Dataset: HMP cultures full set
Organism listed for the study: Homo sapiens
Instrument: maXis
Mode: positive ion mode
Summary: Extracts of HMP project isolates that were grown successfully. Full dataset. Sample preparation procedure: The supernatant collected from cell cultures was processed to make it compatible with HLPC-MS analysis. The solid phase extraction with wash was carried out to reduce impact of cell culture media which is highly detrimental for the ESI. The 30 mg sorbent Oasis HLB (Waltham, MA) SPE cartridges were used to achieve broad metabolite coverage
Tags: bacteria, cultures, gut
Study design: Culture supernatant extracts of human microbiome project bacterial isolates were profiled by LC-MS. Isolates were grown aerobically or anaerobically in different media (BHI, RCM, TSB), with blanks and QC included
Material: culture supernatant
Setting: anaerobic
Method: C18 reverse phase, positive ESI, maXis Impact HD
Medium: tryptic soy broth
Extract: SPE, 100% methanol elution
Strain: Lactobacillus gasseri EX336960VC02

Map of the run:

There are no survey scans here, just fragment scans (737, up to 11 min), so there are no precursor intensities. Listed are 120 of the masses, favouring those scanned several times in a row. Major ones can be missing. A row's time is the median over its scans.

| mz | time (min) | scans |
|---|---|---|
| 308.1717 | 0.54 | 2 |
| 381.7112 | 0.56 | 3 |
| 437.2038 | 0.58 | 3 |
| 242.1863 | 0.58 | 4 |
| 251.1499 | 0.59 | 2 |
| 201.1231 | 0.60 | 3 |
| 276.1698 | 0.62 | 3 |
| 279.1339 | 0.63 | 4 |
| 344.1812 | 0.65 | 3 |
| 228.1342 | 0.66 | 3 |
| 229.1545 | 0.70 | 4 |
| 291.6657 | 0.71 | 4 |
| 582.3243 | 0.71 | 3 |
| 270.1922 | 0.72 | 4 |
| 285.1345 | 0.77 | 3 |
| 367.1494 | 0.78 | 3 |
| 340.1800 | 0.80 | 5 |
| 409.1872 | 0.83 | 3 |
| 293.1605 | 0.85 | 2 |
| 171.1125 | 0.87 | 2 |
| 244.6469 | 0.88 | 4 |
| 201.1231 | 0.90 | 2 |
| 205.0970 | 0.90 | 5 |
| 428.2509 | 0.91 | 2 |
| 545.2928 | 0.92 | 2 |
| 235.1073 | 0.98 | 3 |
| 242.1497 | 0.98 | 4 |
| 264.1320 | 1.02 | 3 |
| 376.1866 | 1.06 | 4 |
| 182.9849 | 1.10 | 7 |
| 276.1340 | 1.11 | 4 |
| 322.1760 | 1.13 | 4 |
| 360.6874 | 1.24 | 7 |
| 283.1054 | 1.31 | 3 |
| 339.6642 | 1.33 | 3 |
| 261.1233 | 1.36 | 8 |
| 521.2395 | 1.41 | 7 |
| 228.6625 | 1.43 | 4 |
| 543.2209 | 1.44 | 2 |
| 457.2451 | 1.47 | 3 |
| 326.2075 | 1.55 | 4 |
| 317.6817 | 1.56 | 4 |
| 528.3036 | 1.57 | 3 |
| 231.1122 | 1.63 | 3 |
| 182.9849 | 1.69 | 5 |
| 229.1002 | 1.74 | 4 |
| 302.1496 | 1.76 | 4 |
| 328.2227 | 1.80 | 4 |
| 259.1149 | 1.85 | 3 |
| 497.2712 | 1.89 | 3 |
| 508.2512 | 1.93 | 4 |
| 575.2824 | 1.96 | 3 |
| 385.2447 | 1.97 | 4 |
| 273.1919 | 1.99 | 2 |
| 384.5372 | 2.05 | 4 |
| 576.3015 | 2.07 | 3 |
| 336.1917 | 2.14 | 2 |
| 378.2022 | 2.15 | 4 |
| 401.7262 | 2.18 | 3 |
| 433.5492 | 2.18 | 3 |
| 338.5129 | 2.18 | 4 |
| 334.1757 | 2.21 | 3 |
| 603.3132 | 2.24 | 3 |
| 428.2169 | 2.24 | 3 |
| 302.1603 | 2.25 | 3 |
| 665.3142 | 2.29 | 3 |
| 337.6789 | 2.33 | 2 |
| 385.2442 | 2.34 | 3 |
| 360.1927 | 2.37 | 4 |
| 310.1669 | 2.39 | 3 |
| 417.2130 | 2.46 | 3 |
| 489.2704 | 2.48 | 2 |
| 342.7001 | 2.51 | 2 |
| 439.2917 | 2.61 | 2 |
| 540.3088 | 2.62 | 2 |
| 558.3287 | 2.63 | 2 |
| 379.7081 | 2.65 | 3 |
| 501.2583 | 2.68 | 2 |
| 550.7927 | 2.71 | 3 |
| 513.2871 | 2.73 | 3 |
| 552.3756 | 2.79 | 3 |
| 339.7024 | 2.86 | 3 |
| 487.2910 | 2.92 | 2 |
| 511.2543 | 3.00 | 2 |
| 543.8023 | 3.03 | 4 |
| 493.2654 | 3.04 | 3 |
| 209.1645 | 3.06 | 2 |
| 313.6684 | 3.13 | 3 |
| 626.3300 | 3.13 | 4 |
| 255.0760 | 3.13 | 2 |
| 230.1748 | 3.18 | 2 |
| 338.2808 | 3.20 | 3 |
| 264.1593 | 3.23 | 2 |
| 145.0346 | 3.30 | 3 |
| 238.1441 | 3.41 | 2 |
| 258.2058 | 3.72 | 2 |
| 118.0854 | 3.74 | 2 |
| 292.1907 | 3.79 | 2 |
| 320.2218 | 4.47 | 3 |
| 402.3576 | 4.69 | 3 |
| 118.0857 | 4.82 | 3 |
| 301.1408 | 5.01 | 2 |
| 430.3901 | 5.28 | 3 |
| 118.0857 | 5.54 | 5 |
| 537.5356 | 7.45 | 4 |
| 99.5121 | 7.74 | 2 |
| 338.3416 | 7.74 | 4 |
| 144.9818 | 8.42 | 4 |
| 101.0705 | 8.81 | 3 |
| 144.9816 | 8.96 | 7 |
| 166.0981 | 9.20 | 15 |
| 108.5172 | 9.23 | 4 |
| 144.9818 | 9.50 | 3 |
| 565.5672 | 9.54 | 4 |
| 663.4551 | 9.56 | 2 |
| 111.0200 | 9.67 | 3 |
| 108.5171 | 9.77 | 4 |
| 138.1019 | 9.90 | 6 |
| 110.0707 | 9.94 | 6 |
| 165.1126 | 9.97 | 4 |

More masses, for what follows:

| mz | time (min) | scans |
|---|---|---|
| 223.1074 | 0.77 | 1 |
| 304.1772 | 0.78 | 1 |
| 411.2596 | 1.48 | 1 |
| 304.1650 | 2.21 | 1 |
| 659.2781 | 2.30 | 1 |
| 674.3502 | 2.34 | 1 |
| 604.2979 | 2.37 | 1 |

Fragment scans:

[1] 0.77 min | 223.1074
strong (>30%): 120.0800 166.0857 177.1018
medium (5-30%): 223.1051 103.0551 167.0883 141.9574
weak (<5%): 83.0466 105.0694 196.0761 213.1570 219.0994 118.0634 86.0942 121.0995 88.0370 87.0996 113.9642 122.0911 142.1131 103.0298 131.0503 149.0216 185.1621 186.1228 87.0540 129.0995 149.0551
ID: Likely Glycyl-phenylalanine, NCC(=O)NC(Cc1ccccc1)C(=O)O or a close isomer (C11H14N2O3, [M+H]+). Likely class: Carboxylic acids and derivatives.
Assigned peaks:
  223.1051: C11H15N2O3+ (precursor)
  177.1018: C10H13N2O+ (loss of CH2O2)
  166.0857: C9H12NO2+ (loss of C2H3NO)
  120.0800: C8H10N+
  103.0551: C8H7+

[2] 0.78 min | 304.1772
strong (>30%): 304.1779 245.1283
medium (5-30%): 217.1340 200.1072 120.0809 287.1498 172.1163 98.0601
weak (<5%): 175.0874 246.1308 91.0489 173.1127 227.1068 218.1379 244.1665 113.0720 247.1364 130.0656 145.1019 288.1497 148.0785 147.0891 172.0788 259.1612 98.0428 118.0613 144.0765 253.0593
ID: Likely N=C(N)NCCCC1NC(=O)C(Cc2ccccc2)NC1=O or a close isomer (C15H21N5O2, [M+H]+). Likely class: Carboxylic acids and derivatives.
Assigned peaks:
  304.1779: C15H22N5O2+ (precursor)
  287.1498: C15H19N4O2+ (loss of NH3)
  245.1283: C14H17N2O2+ (loss of CH5N3)
  217.1340: C13H17N2O+ (loss of C2H5N3O)
  200.1072: C13H14NO+
  175.0874: C10H11N2O+
  145.1019: C11H13+
  144.0765: C5H10N3O2+
  130.0656: C9H8N+
  120.0809: C8H10N+
  118.0613: C3H8N3O2+
  98.0601: C5H8NO+
  91.0489: C2H7N2O2+

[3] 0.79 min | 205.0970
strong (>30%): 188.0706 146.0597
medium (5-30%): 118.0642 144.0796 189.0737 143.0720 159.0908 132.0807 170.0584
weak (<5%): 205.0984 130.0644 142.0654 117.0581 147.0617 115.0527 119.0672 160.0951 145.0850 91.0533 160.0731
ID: Tryptophan, C11H12N2O2, [M+H]+, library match (level 2). SMILES NC(Cc1c[nH]c2ccccc12)C(=O)O Ambiguous: O=C(O)CNCc1c[nH]c2ccccc12 fits too. Belongs to Organoheterocyclic compounds > Indoles and derivatives.
Assigned peaks:
  205.0984: C11H13N2O2+ (precursor)
  188.0706: C11H10NO2+ (loss of NH3)
  170.0584: C11H8NO+ (loss of H2O + NH3)
  159.0908: C10H11N2+ (loss of CH2O2)
  146.0597: C9H8NO+ (loss of C2H5NO)
  144.0796: C10H10N+ (loss of CH3NO2)
  142.0654: C10H8N+ (loss of CH5NO2)
  132.0807: C9H10N+ (loss of C2H3NO2)
  130.0644: C9H8N+ (loss of C2H5NO2)
  118.0642: C8H8N+ (loss of C3H5NO2)
  115.0527: C9H7+ (loss of C2H6N2O2)
  91.0533: C7H7+

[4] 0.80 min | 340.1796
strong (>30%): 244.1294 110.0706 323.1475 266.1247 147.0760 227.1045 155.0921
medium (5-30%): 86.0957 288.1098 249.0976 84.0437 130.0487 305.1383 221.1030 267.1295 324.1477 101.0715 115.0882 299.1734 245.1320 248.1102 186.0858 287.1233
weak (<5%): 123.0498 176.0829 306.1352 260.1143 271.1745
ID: Tentatively Alogliptin, Cn1c(=O)cc(N2CCCC(N)C2)n(Cc2ccccc2C#N)c1=O or a related isomer (C18H21N5O2, [M+H]+). A better scan would help confirm this.
Structure candidates for C18H21N5O2 [M+H]+, most likely first:
  Alogliptin, Cn1c(=O)cc(N2CCCC(N)C2)n(Cc2ccccc2C#N)c1=O 0.38
  other 0.62
Assigned peaks:
  323.1475: C18H19N4O2+ (loss of NH3)
  306.1352: C17H16N5O+
  305.1383: C18H17N4O+ (loss of H2O + NH3)
  260.1143: C12H14N5O2+ (loss of C6H8)
  244.1294: C13H16N4O+•
  221.1030: C10H13N4O2+
  155.0921: C6H11N4O+
  110.0706: C5H8N3+
  101.0715: C4H9N2O+
  86.0957: C5H12N+
  84.0437: C4H6NO+

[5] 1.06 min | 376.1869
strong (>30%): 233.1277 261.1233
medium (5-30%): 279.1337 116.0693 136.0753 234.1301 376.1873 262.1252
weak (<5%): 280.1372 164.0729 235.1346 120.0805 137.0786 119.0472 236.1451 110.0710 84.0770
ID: Likely Pro-Tyr-Pro, O=C(NC(Cc1ccc(O)cc1)C(=O)N1CCCC1C(=O)O)C1CCCN1 or a close isomer (C19H25N3O5, [M+H]+).
Assigned peaks:
  376.1873: C19H26N3O5+ (precursor)
  279.1337: C14H19N2O4+ (loss of C5H7NO)
  261.1233: C14H17N2O3+
  233.1277: C13H17N2O2+
  136.0753: C8H10NO+
  116.0693: C5H10NO2+

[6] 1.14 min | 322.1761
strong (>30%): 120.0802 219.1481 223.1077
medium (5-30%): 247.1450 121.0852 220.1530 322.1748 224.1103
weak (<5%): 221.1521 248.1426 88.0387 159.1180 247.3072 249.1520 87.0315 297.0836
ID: Likely Val-Phe-Gly, CC(C)C(N)C(=O)NC(Cc1ccccc1)C(=O)NCC(=O)O or a close isomer (C16H23N3O4, [M+H]+). Likely class: Polypeptides.
Assigned peaks:
  322.1748: C16H24N3O4+ (precursor)
  247.1450: C14H19N2O2+ (loss of C2H5NO2)
  223.1077: C11H15N2O3+ (loss of C5H9NO)
  219.1481: C13H19N2O+
  120.0802: C8H10N+

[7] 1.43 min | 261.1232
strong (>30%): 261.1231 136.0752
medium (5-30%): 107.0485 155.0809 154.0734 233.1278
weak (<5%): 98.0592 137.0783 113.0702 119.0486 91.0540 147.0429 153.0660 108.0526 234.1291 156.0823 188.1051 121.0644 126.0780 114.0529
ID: Putatively cyclo(tyrosyl-prolyl) (C14H16N2O3, [M+H]+): c1cc(CC2N=C(O)C3CCCN3C2=O)ccc1O. (Organic acids and derivatives / Carboxylic acids and derivatives).
Assigned peaks:
  261.1231: C14H17N2O3+ (precursor)
  233.1278: C13H17N2O2+ (loss of CO)
  188.1051: C12H14NO+ (loss of C2H3NO2)
  155.0809: C7H11N2O2+
  154.0734: C7H10N2O2+•
  153.0660: C7H9N2O2+
  147.0429: C9H7O2+
  136.0752: C8H10NO+ tyrosine immonium
  119.0486: C8H7O+
  113.0702: C5H9N2O+
  107.0485: C7H7O+ hydroxybenzyl
  98.0592: C5H8NO+
  91.0540: C7H7+ benzyl/tropylium

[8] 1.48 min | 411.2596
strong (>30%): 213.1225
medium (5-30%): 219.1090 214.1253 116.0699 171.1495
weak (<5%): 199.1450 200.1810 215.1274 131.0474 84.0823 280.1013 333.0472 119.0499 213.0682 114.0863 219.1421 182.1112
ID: Likely CC(C)C(N)C(=O)NC(C(=O)N1CCCC1C(=O)N1CCCC1C(=O)O)C(C)C or a close isomer (C20H34N4O5, [M+H]+). Likely class: Polypeptides.
Assigned peaks:
  219.1090: C7H15N4O4+
  213.1225: C10H17N2O3+
  171.1495: C9H19N2O+
  116.0699: C5H10NO2+

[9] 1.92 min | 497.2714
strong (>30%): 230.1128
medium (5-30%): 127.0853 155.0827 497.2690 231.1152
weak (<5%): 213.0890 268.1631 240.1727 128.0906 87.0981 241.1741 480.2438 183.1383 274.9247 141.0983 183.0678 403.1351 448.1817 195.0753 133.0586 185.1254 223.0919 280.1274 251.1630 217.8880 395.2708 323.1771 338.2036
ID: Tentatively CCC(C)C(NC(=O)C1CCCN1C(=O)CN)C(=O)N1CCCC1C(=O)NC(CC(N)=O)C(=O)O or a related isomer (C22H36N6O7, [M+H]+). Likely class: Polypeptides.
Assigned peaks:
  497.2690: C22H37N6O7+ (precursor)
  230.1128: C9H16N3O4+
  127.0853: C6H11N2O+

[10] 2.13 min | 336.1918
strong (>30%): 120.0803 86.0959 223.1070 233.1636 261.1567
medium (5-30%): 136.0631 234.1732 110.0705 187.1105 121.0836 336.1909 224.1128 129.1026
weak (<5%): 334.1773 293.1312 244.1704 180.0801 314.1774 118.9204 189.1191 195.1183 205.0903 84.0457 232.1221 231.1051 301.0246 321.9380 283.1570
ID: Tentatively Leu-Phe-Gly, CC(C)CC(N)C(=O)NC(Cc1ccccc1)C(=O)NCC(=O)O or a related isomer (C17H25N3O4, [M+H]+). Likely class: Polypeptides.
Structure candidates for C17H25N3O4 [M+H]+, most likely first:
  Leu-Phe-Gly, CC(C)CC(N)C(=O)NC(Cc1ccccc1)C(=O)NCC(=O)O 0.38
  Ile-Phe-Gly, CCC(C)C(N)C(=O)NC(Cc1ccccc1)C(=O)NCC(=O)O 0.07
  other 0.55
Assigned peaks:
  336.1909: C17H26N3O4+ (precursor)
  244.1704: C16H22NO+ (loss of CH4N2O3)
  233.1636: C14H21N2O+
  223.1070: C11H15N2O3+
  187.1105: C13H15O+
  180.0801: C13H10N+
  136.0631: C7H8N2O+•
  129.1026: C6H13N2O+
  120.0803: C8H10N+
  110.0705: C5H8N3+
  86.0959: C5H12N+

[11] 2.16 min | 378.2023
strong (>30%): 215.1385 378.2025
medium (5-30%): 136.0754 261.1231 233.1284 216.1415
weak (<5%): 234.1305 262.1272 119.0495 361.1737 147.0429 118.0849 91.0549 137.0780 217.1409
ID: Likely Tyr-Pro-Val, CC(C)C(NC(=O)C1CCCN1C(=O)C(N)Cc1ccc(O)cc1)C(=O)O or a close isomer (C19H27N3O5, [M+H]+). Likely class: Carboxylic acids and derivatives.
Assigned peaks:
  378.2025: C19H28N3O5+ (precursor)
  261.1231: C14H17N2O3+
  233.1284: C13H17N2O2+
  215.1385: C10H19N2O3+
  136.0754: C8H10NO+

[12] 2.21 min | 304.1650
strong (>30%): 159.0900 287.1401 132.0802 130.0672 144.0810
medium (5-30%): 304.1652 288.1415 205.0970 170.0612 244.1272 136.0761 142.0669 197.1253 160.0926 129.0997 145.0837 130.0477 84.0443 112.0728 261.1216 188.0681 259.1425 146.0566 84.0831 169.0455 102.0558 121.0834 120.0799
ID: Tentatively tryptophylvaline, CC(C)C(NC(=O)C(N)Cc1c[nH]c2ccccc12)C(=O)O or a related isomer (C16H21N3O3, [M+H]+). Likely class: Carboxylic acids and derivatives.
Assigned peaks:
  304.1652: C16H22N3O3+ (precursor)
  287.1401: C16H19N2O3+ (loss of NH3)
  261.1216: C14H17N2O3+ (loss of C2H5N)
  259.1425: C15H19N2O2+ (loss of CH3NO)
  205.0970: C11H13N2O2+ (loss of C5H9NO)
  159.0900: C10H11N2+
  146.0566: C4H8N3O3+
  144.0810: C10H10N+
  136.0761: C8H10NO+
  132.0802: C9H10N+
  120.0799: C8H10N+
  102.0558: C4H8NO2+
  84.0443: C4H6NO+

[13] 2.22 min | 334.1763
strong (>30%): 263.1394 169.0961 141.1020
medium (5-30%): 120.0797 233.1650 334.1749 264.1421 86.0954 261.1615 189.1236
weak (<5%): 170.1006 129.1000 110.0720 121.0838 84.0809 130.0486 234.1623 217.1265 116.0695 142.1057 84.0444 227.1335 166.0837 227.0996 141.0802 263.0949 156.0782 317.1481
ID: Likely Ala-Pro-Phe, CC(N)C(=O)N1CCCC1C(=O)NC(Cc1ccccc1)C(=O)O or a close isomer (C17H23N3O4, [M+H]+). Likely class: Polypeptides.
Assigned peaks:
  334.1749: C17H24N3O4+ (precursor)
  263.1394: C14H19N2O3+ (loss of C3H5NO)
  233.1650: C14H21N2O+
  189.1236: C8H17N2O3+
  169.0961: C8H13N2O2+
  141.1020: C7H13N2O+
  120.0797: C8H10N+
  86.0954: C5H12N+

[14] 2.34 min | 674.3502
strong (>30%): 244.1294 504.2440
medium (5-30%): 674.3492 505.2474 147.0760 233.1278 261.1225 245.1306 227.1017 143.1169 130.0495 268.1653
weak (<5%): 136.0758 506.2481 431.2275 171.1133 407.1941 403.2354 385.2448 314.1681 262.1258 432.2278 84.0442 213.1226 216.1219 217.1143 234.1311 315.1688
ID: Tentatively CC(N)C(=O)NC(C(=O)N1CCCC1C(=O)NC(Cc1ccc(O)cc1)C(=O)N1CCCC1C(=O)NC(CCC(N)=O)C(=O)O)C(C)C or a related isomer (C32H47N7O9, [M+H]+).
Assigned peaks:
  674.3492: C32H48N7O9+ (precursor)
  268.1653: C13H22N3O3+
  261.1225: C14H17N2O3+
  233.1278: C13H17N2O2+
  147.0760: C5H11N2O3+
  143.1169: C7H15N2O+
  136.0758: C8H10NO+
  130.0495: C5H8NO3+

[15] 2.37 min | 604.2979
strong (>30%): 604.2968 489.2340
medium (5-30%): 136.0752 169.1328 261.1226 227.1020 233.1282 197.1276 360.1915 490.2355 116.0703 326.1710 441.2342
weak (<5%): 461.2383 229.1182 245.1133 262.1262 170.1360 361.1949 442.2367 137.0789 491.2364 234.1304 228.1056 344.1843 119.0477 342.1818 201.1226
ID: Likely beta-casochemotide-1, CC(C)C(NC(=O)C1CCCN1C(=O)C(N)Cc1ccc(O)cc1)C(=O)NC(CCC(=O)O)C(=O)N1CCCC1C(=O)O or a close isomer (C29H41N5O9, [M+H]+). Likely class: Polypeptides.
Assigned peaks:
  604.2968: C29H42N5O9+ (precursor)
  489.2340: C24H33N4O7+
  461.2383: C23H33N4O6+
  360.1915: C19H26N3O4+
  344.1843: C20H26NO4+
  326.1710: C15H24N3O5+
  261.1226: C14H17N2O3+
  245.1133: C10H17N2O5+
  233.1282: C13H17N2O2+
  229.1182: C10H17N2O4+
  227.1020: C10H15N2O4+
  197.1276: C10H17N2O2+
  169.1328: C9H17N2O+
  136.0752: C8H10NO+
  116.0703: C5H10NO2+

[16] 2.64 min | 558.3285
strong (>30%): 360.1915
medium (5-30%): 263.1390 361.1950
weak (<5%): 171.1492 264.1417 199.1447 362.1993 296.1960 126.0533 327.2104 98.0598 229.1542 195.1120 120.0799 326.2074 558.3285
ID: Likely CC(C)C(N)C(=O)NC(C(=O)N1CCCC1C(=O)N1CCCC1C(=O)NC(Cc1ccccc1)C(=O)O)C(C)C or a close isomer (C29H43N5O6, [M+H]+). Likely class: Polypeptides.
Assigned peaks:
  558.3285: C29H44N5O6+ (precursor)
  360.1915: C19H26N3O4+
  263.1390: C14H19N2O3+

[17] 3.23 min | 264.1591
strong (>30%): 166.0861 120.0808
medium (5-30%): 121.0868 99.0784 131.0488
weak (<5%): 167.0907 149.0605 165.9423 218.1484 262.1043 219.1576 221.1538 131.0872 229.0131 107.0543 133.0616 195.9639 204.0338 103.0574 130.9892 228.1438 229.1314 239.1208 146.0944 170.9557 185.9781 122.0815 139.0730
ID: [M+H]+, C15H21NO3, c1ccc(CC(NC(=O)CCCCC)C(=O)O)cc1, Phe-C6:0 [level 2].
Assigned peaks:
  166.0861: C9H12NO2+ (loss of C6H10O)
  149.0605: C9H9O2+
  131.0488: C9H7O+
  120.0808: C8H10N+ phenylalanine immonium

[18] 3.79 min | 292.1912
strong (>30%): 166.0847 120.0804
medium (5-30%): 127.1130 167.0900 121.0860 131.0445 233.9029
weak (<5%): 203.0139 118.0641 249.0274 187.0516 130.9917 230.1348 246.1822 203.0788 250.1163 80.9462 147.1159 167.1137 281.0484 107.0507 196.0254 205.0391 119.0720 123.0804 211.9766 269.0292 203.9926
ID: Likely Phe-C8:0, CCCCCCCC(=O)NC(Cc1ccccc1)C(=O)O or a close isomer (C17H25NO3, [M+H]+). Likely class: Carboxylic acids and derivatives. A better scan would help confirm this.
Structure candidates for C17H25NO3 [M+H]+, most likely first:
  Phe-C8:0, CCCCCCCC(=O)NC(Cc1ccccc1)C(=O)O 0.38
  other 0.62
Assigned peaks:
  166.0847: C9H12NO2+
  120.0804: C8H10N+
  118.0641: C8H8N+

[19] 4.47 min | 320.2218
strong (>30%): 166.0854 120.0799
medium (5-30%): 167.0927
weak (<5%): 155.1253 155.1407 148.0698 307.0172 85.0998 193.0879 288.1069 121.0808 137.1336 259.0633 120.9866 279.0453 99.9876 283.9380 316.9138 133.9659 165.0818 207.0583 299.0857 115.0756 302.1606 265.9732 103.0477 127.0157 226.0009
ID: Likely Phe-C10:0, CCCCCCCCCC(=O)NC(Cc1ccccc1)C(=O)O or a close isomer (C19H29NO3, [M+H]+). A better scan would help confirm this.
Structure candidates for C19H29NO3 [M+H]+, most likely first:
  Phe-C10:0, CCCCCCCCCC(=O)NC(Cc1ccccc1)C(=O)O 0.35
  2-(3,7-dimethyloctanoylamino)-3-phenylpropanoic acid, CC(C)CCCC(C)CC(=O)NC(Cc1ccccc1)C(=O)O 0.03
  other 0.62
Assigned peaks:
  167.0927: C9H13NO2+•
  166.0854: C9H12NO2+
  120.0799: C8H10N+
  85.0998: C6H13+

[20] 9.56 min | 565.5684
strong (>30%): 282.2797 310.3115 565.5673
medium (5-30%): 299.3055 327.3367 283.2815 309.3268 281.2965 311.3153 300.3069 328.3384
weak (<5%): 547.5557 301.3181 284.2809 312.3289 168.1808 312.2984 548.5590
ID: Likely N-[2-(hexadecanoylamino)ethyl]octadecanamide, CCCCCCCCCCCCCCCCCC(=O)NCCNC(=O)CCCCCCCCCCCCCCC or a close isomer (C36H72N2O2, [M+H]+). Likely class: Fatty Acyls.
Assigned peaks:
  565.5673: C36H73N2O2+ (precursor)
  327.3367: C20H43N2O+
  310.3115: C20H40NO+
  309.3268: C20H41N2+
  299.3055: C18H39N2O+
  282.2797: C18H36NO+
  281.2965: C18H37N2+

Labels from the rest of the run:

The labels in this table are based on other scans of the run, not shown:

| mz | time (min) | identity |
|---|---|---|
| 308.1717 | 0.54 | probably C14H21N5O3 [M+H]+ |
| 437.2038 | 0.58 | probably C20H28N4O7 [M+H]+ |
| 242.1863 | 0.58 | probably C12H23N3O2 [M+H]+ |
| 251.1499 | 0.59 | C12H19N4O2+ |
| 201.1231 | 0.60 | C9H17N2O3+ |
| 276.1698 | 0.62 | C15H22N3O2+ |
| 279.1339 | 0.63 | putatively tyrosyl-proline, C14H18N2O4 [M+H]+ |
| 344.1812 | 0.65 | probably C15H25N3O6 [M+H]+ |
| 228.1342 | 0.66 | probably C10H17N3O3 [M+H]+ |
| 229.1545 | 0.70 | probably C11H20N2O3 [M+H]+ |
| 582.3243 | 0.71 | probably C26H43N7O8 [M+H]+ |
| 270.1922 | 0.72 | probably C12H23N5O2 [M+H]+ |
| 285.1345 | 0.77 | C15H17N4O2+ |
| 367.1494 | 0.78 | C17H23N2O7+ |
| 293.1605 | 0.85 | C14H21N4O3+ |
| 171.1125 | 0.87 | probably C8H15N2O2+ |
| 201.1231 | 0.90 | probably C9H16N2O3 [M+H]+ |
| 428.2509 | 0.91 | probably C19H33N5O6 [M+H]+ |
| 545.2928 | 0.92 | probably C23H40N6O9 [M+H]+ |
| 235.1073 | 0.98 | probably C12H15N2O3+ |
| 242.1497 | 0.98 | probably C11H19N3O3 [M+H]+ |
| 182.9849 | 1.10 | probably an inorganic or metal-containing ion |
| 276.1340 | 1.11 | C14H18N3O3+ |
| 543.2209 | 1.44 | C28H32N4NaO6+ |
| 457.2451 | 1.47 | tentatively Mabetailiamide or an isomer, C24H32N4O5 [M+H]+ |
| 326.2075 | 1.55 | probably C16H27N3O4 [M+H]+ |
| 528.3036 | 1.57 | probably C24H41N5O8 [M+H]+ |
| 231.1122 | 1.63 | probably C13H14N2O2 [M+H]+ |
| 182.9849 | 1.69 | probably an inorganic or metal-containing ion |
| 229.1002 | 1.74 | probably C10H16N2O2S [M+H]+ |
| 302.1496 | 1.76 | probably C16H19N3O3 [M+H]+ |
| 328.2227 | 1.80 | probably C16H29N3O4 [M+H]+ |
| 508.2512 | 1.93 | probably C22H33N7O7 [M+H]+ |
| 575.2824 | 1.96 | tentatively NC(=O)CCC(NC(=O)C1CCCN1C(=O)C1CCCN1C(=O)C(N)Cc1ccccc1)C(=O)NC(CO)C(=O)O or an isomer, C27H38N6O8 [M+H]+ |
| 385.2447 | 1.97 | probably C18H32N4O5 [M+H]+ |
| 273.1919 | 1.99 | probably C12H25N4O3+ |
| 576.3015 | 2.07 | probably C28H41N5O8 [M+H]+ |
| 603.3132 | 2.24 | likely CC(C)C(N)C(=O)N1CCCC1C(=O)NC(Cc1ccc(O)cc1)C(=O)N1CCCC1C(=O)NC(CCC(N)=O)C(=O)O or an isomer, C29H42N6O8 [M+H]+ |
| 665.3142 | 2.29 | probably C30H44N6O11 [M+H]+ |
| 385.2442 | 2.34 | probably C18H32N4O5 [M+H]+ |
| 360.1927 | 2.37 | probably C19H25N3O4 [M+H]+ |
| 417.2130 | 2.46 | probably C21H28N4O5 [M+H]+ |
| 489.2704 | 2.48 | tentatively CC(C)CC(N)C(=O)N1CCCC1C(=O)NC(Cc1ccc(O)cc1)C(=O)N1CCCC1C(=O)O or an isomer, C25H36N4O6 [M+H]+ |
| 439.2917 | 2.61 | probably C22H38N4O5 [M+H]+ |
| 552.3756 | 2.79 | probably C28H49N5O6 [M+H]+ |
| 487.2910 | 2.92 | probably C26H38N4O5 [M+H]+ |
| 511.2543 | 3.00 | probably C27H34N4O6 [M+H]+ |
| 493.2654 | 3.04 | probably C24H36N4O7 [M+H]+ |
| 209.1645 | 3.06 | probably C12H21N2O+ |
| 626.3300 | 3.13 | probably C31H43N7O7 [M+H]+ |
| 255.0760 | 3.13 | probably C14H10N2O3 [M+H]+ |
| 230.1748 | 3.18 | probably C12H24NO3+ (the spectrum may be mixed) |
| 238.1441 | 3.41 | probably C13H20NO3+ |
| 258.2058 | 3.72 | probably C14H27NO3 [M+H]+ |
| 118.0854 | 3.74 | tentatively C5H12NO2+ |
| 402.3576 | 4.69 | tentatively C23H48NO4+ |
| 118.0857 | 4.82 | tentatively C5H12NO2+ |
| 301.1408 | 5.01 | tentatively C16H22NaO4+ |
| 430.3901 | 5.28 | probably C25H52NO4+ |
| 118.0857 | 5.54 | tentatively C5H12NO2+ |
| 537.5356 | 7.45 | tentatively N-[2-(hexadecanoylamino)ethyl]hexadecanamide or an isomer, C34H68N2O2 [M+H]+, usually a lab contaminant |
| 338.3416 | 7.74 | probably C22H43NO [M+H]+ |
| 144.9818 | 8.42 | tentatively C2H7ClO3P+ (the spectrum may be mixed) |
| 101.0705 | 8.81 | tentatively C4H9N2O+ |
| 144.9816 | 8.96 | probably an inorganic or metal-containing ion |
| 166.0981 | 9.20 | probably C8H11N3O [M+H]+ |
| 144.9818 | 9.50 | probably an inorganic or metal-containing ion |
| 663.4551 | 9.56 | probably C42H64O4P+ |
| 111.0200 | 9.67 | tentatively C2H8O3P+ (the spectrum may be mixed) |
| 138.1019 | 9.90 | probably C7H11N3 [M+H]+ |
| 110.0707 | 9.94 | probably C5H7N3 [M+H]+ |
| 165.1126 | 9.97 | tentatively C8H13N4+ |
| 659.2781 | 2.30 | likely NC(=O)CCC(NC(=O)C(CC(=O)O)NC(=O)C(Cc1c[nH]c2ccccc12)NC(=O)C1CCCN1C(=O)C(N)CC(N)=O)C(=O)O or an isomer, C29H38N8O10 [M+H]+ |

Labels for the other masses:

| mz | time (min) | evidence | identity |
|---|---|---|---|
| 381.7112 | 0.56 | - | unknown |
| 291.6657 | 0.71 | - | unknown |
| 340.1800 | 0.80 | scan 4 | tentatively Alogliptin or an isomer, C18H21N5O2 [M+H]+ |
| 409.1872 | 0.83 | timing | probably [2M+H]+ of the molecule that gives 205.0970 (putatively Tryptophan or an isomer) |
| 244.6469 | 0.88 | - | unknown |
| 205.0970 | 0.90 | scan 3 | putatively Tryptophan or an isomer, C11H12N2O2 [M+H]+ |
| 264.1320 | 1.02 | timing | probably [M+Na]+ of the molecule that gives 242.1497 (C11H19N3O3) |
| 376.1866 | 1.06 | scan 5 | likely Pro-Tyr-Pro or an isomer, C19H25N3O5 [M+H]+ |
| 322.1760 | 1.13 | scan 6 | likely Val-Phe-Gly or an isomer, C16H23N3O4 [M+H]+ |
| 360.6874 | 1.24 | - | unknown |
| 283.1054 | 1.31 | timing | probably [M+Na]+ of the molecule that gives 261.1233 (putatively cyclo(tyrosyl-prolyl)) |
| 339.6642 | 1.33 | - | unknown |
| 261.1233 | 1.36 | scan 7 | putatively cyclo(tyrosyl-prolyl), C14H16N2O3 [M+H]+ |
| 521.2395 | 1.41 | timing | probably [2M+H]+ of the molecule that gives 261.1233 (putatively cyclo(tyrosyl-prolyl)) |
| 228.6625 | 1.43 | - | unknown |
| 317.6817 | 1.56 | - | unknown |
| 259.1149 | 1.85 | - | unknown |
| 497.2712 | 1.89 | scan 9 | tentatively CCC(C)C(NC(=O)C1CCCN1C(=O)CN)C(=O)N1CCCC1C(=O)NC(CC(N)=O)C(=O)O or an isomer, C22H36N6O7 [M+H]+ |
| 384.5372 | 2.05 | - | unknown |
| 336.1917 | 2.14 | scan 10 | tentatively Leu-Phe-Gly or an isomer, C17H25N3O4 [M+H]+ |
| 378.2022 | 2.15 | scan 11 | likely Tyr-Pro-Val or an isomer, C19H27N3O5 [M+H]+ |
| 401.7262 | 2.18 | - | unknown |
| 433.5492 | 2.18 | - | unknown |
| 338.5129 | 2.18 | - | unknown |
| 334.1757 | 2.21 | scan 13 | likely Ala-Pro-Phe or an isomer, C17H23N3O4 [M+H]+ |
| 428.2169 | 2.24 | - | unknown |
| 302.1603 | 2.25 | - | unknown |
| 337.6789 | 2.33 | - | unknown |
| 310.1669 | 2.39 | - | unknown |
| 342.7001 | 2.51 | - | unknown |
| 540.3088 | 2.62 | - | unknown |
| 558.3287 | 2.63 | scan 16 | likely CC(C)C(N)C(=O)NC(C(=O)N1CCCC1C(=O)N1CCCC1C(=O)NC(Cc1ccccc1)C(=O)O)C(C)C or an isomer, C29H43N5O6 [M+H]+ |
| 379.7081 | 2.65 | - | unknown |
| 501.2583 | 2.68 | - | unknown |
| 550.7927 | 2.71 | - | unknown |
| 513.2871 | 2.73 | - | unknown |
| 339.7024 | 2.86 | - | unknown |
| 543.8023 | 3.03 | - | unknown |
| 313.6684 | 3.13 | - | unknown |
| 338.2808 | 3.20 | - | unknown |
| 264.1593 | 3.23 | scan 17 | putatively Phe-C6:0, C15H21NO3 [M+H]+ |
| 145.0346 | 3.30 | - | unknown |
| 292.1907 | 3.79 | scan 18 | likely Phe-C8:0 or an isomer, C17H25NO3 [M+H]+ |
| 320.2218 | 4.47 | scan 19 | likely Phe-C10:0 or an isomer, C19H29NO3 [M+H]+ |
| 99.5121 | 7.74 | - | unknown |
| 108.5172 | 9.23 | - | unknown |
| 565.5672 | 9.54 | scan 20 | likely N-[2-(hexadecanoylamino)ethyl]octadecanamide or an isomer, C36H72N2O2 [M+H]+, usually a lab contaminant |
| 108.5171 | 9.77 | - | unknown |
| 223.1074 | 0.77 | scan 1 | likely Glycyl-phenylalanine or an isomer, C11H14N2O3 [M+H]+ |
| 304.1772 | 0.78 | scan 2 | likely N=C(N)NCCCC1NC(=O)C(Cc2ccccc2)NC1=O or an isomer, C15H21N5O2 [M+H]+ |
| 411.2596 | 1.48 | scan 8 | likely CC(C)C(N)C(=O)NC(C(=O)N1CCCC1C(=O)N1CCCC1C(=O)O)C(C)C or an isomer, C20H34N4O5 [M+H]+ |
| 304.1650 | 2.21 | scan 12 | tentatively tryptophylvaline or an isomer, C16H21N3O3 [M+H]+ |
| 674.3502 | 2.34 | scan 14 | tentatively CC(N)C(=O)NC(C(=O)N1CCCC1C(=O)NC(Cc1ccc(O)cc1)C(=O)N1CCCC1C(=O)NC(CCC(N)=O)C(=O)O)C(C)C or an isomer, C32H47N7O9 [M+H]+ |
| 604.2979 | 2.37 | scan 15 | likely beta-casochemotide-1 or an isomer, C29H41N5O9 [M+H]+ |

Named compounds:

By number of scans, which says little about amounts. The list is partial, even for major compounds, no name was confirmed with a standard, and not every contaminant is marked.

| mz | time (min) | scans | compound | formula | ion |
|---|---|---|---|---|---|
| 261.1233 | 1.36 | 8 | putatively cyclo(tyrosyl-prolyl) | C14H16N2O3 | [M+H]+ |
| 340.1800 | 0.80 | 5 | tentatively Alogliptin or an isomer | C18H21N5O2 | [M+H]+ |
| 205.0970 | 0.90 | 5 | putatively Tryptophan or an isomer | C11H12N2O2 | [M+H]+ |
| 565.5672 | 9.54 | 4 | likely N-[2-(hexadecanoylamino)ethyl]octadecanamide or an isomer, usually a lab contaminant | C36H72N2O2 | [M+H]+ |
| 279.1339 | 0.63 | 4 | putatively tyrosyl-proline | C14H18N2O4 | [M+H]+ |
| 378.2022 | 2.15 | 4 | likely Tyr-Pro-Val or an isomer | C19H27N3O5 | [M+H]+ |
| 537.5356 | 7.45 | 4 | tentatively N-[2-(hexadecanoylamino)ethyl]hexadecanamide or an isomer, usually a lab contaminant | C34H68N2O2 | [M+H]+ |
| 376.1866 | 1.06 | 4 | likely Pro-Tyr-Pro or an isomer | C19H25N3O5 | [M+H]+ |
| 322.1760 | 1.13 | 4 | likely Val-Phe-Gly or an isomer | C16H23N3O4 | [M+H]+ |
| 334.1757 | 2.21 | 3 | likely Ala-Pro-Phe or an isomer | C17H23N3O4 | [M+H]+ |
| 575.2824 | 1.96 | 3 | tentatively NC(=O)CCC(NC(=O)C1CCCN1C(=O)C1CCCN1C(=O)C(N)Cc1ccccc1)C(=O)NC(CO)C(=O)O or an isomer | C27H38N6O8 | [M+H]+ |
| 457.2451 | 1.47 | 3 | tentatively Mabetailiamide or an isomer | C24H32N4O5 | [M+H]+ |
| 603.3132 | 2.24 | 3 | likely CC(C)C(N)C(=O)N1CCCC1C(=O)NC(Cc1ccc(O)cc1)C(=O)N1CCCC1C(=O)NC(CCC(N)=O)C(=O)O or an isomer | C29H42N6O8 | [M+H]+ |
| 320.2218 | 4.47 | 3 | likely Phe-C10:0 or an isomer | C19H29NO3 | [M+H]+ |
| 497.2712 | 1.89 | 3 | tentatively CCC(C)C(NC(=O)C1CCCN1C(=O)CN)C(=O)N1CCCC1C(=O)NC(CC(N)=O)C(=O)O or an isomer | C22H36N6O7 | [M+H]+ |
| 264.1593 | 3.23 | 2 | putatively Phe-C6:0 | C15H21NO3 | [M+H]+ |
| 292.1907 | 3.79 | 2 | likely Phe-C8:0 or an isomer | C17H25NO3 | [M+H]+ |
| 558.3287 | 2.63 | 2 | likely CC(C)C(N)C(=O)NC(C(=O)N1CCCC1C(=O)N1CCCC1C(=O)NC(Cc1ccccc1)C(=O)O)C(C)C or an isomer | C29H43N5O6 | [M+H]+ |
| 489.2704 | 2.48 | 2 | tentatively CC(C)CC(N)C(=O)N1CCCC1C(=O)NC(Cc1ccc(O)cc1)C(=O)N1CCCC1C(=O)O or an isomer | C25H36N4O6 | [M+H]+ |
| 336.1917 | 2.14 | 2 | tentatively Leu-Phe-Gly or an isomer | C17H25N3O4 | [M+H]+ |
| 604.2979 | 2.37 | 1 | likely beta-casochemotide-1 or an isomer | C29H41N5O9 | [M+H]+ |
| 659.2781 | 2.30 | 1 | likely NC(=O)CCC(NC(=O)C(CC(=O)O)NC(=O)C(Cc1c[nH]c2ccccc12)NC(=O)C1CCCN1C(=O)C(N)CC(N)=O)C(=O)O or an isomer | C29H38N8O10 | [M+H]+ |
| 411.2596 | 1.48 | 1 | likely CC(C)C(N)C(=O)NC(C(=O)N1CCCC1C(=O)N1CCCC1C(=O)O)C(C)C or an isomer | C20H34N4O5 | [M+H]+ |
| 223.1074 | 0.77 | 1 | likely Glycyl-phenylalanine or an isomer | C11H14N2O3 | [M+H]+ |
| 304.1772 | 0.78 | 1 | likely N=C(N)NCCCC1NC(=O)C(Cc2ccccc2)NC1=O or an isomer | C15H21N5O2 | [M+H]+ |
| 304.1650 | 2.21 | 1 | tentatively tryptophylvaline or an isomer | C16H21N3O3 | [M+H]+ |
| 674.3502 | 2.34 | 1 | tentatively CC(N)C(=O)NC(C(=O)N1CCCC1C(=O)NC(Cc1ccc(O)cc1)C(=O)N1CCCC1C(=O)NC(CCC(N)=O)C(=O)O)C(C)C or an isomer | C32H47N7O9 | [M+H]+ |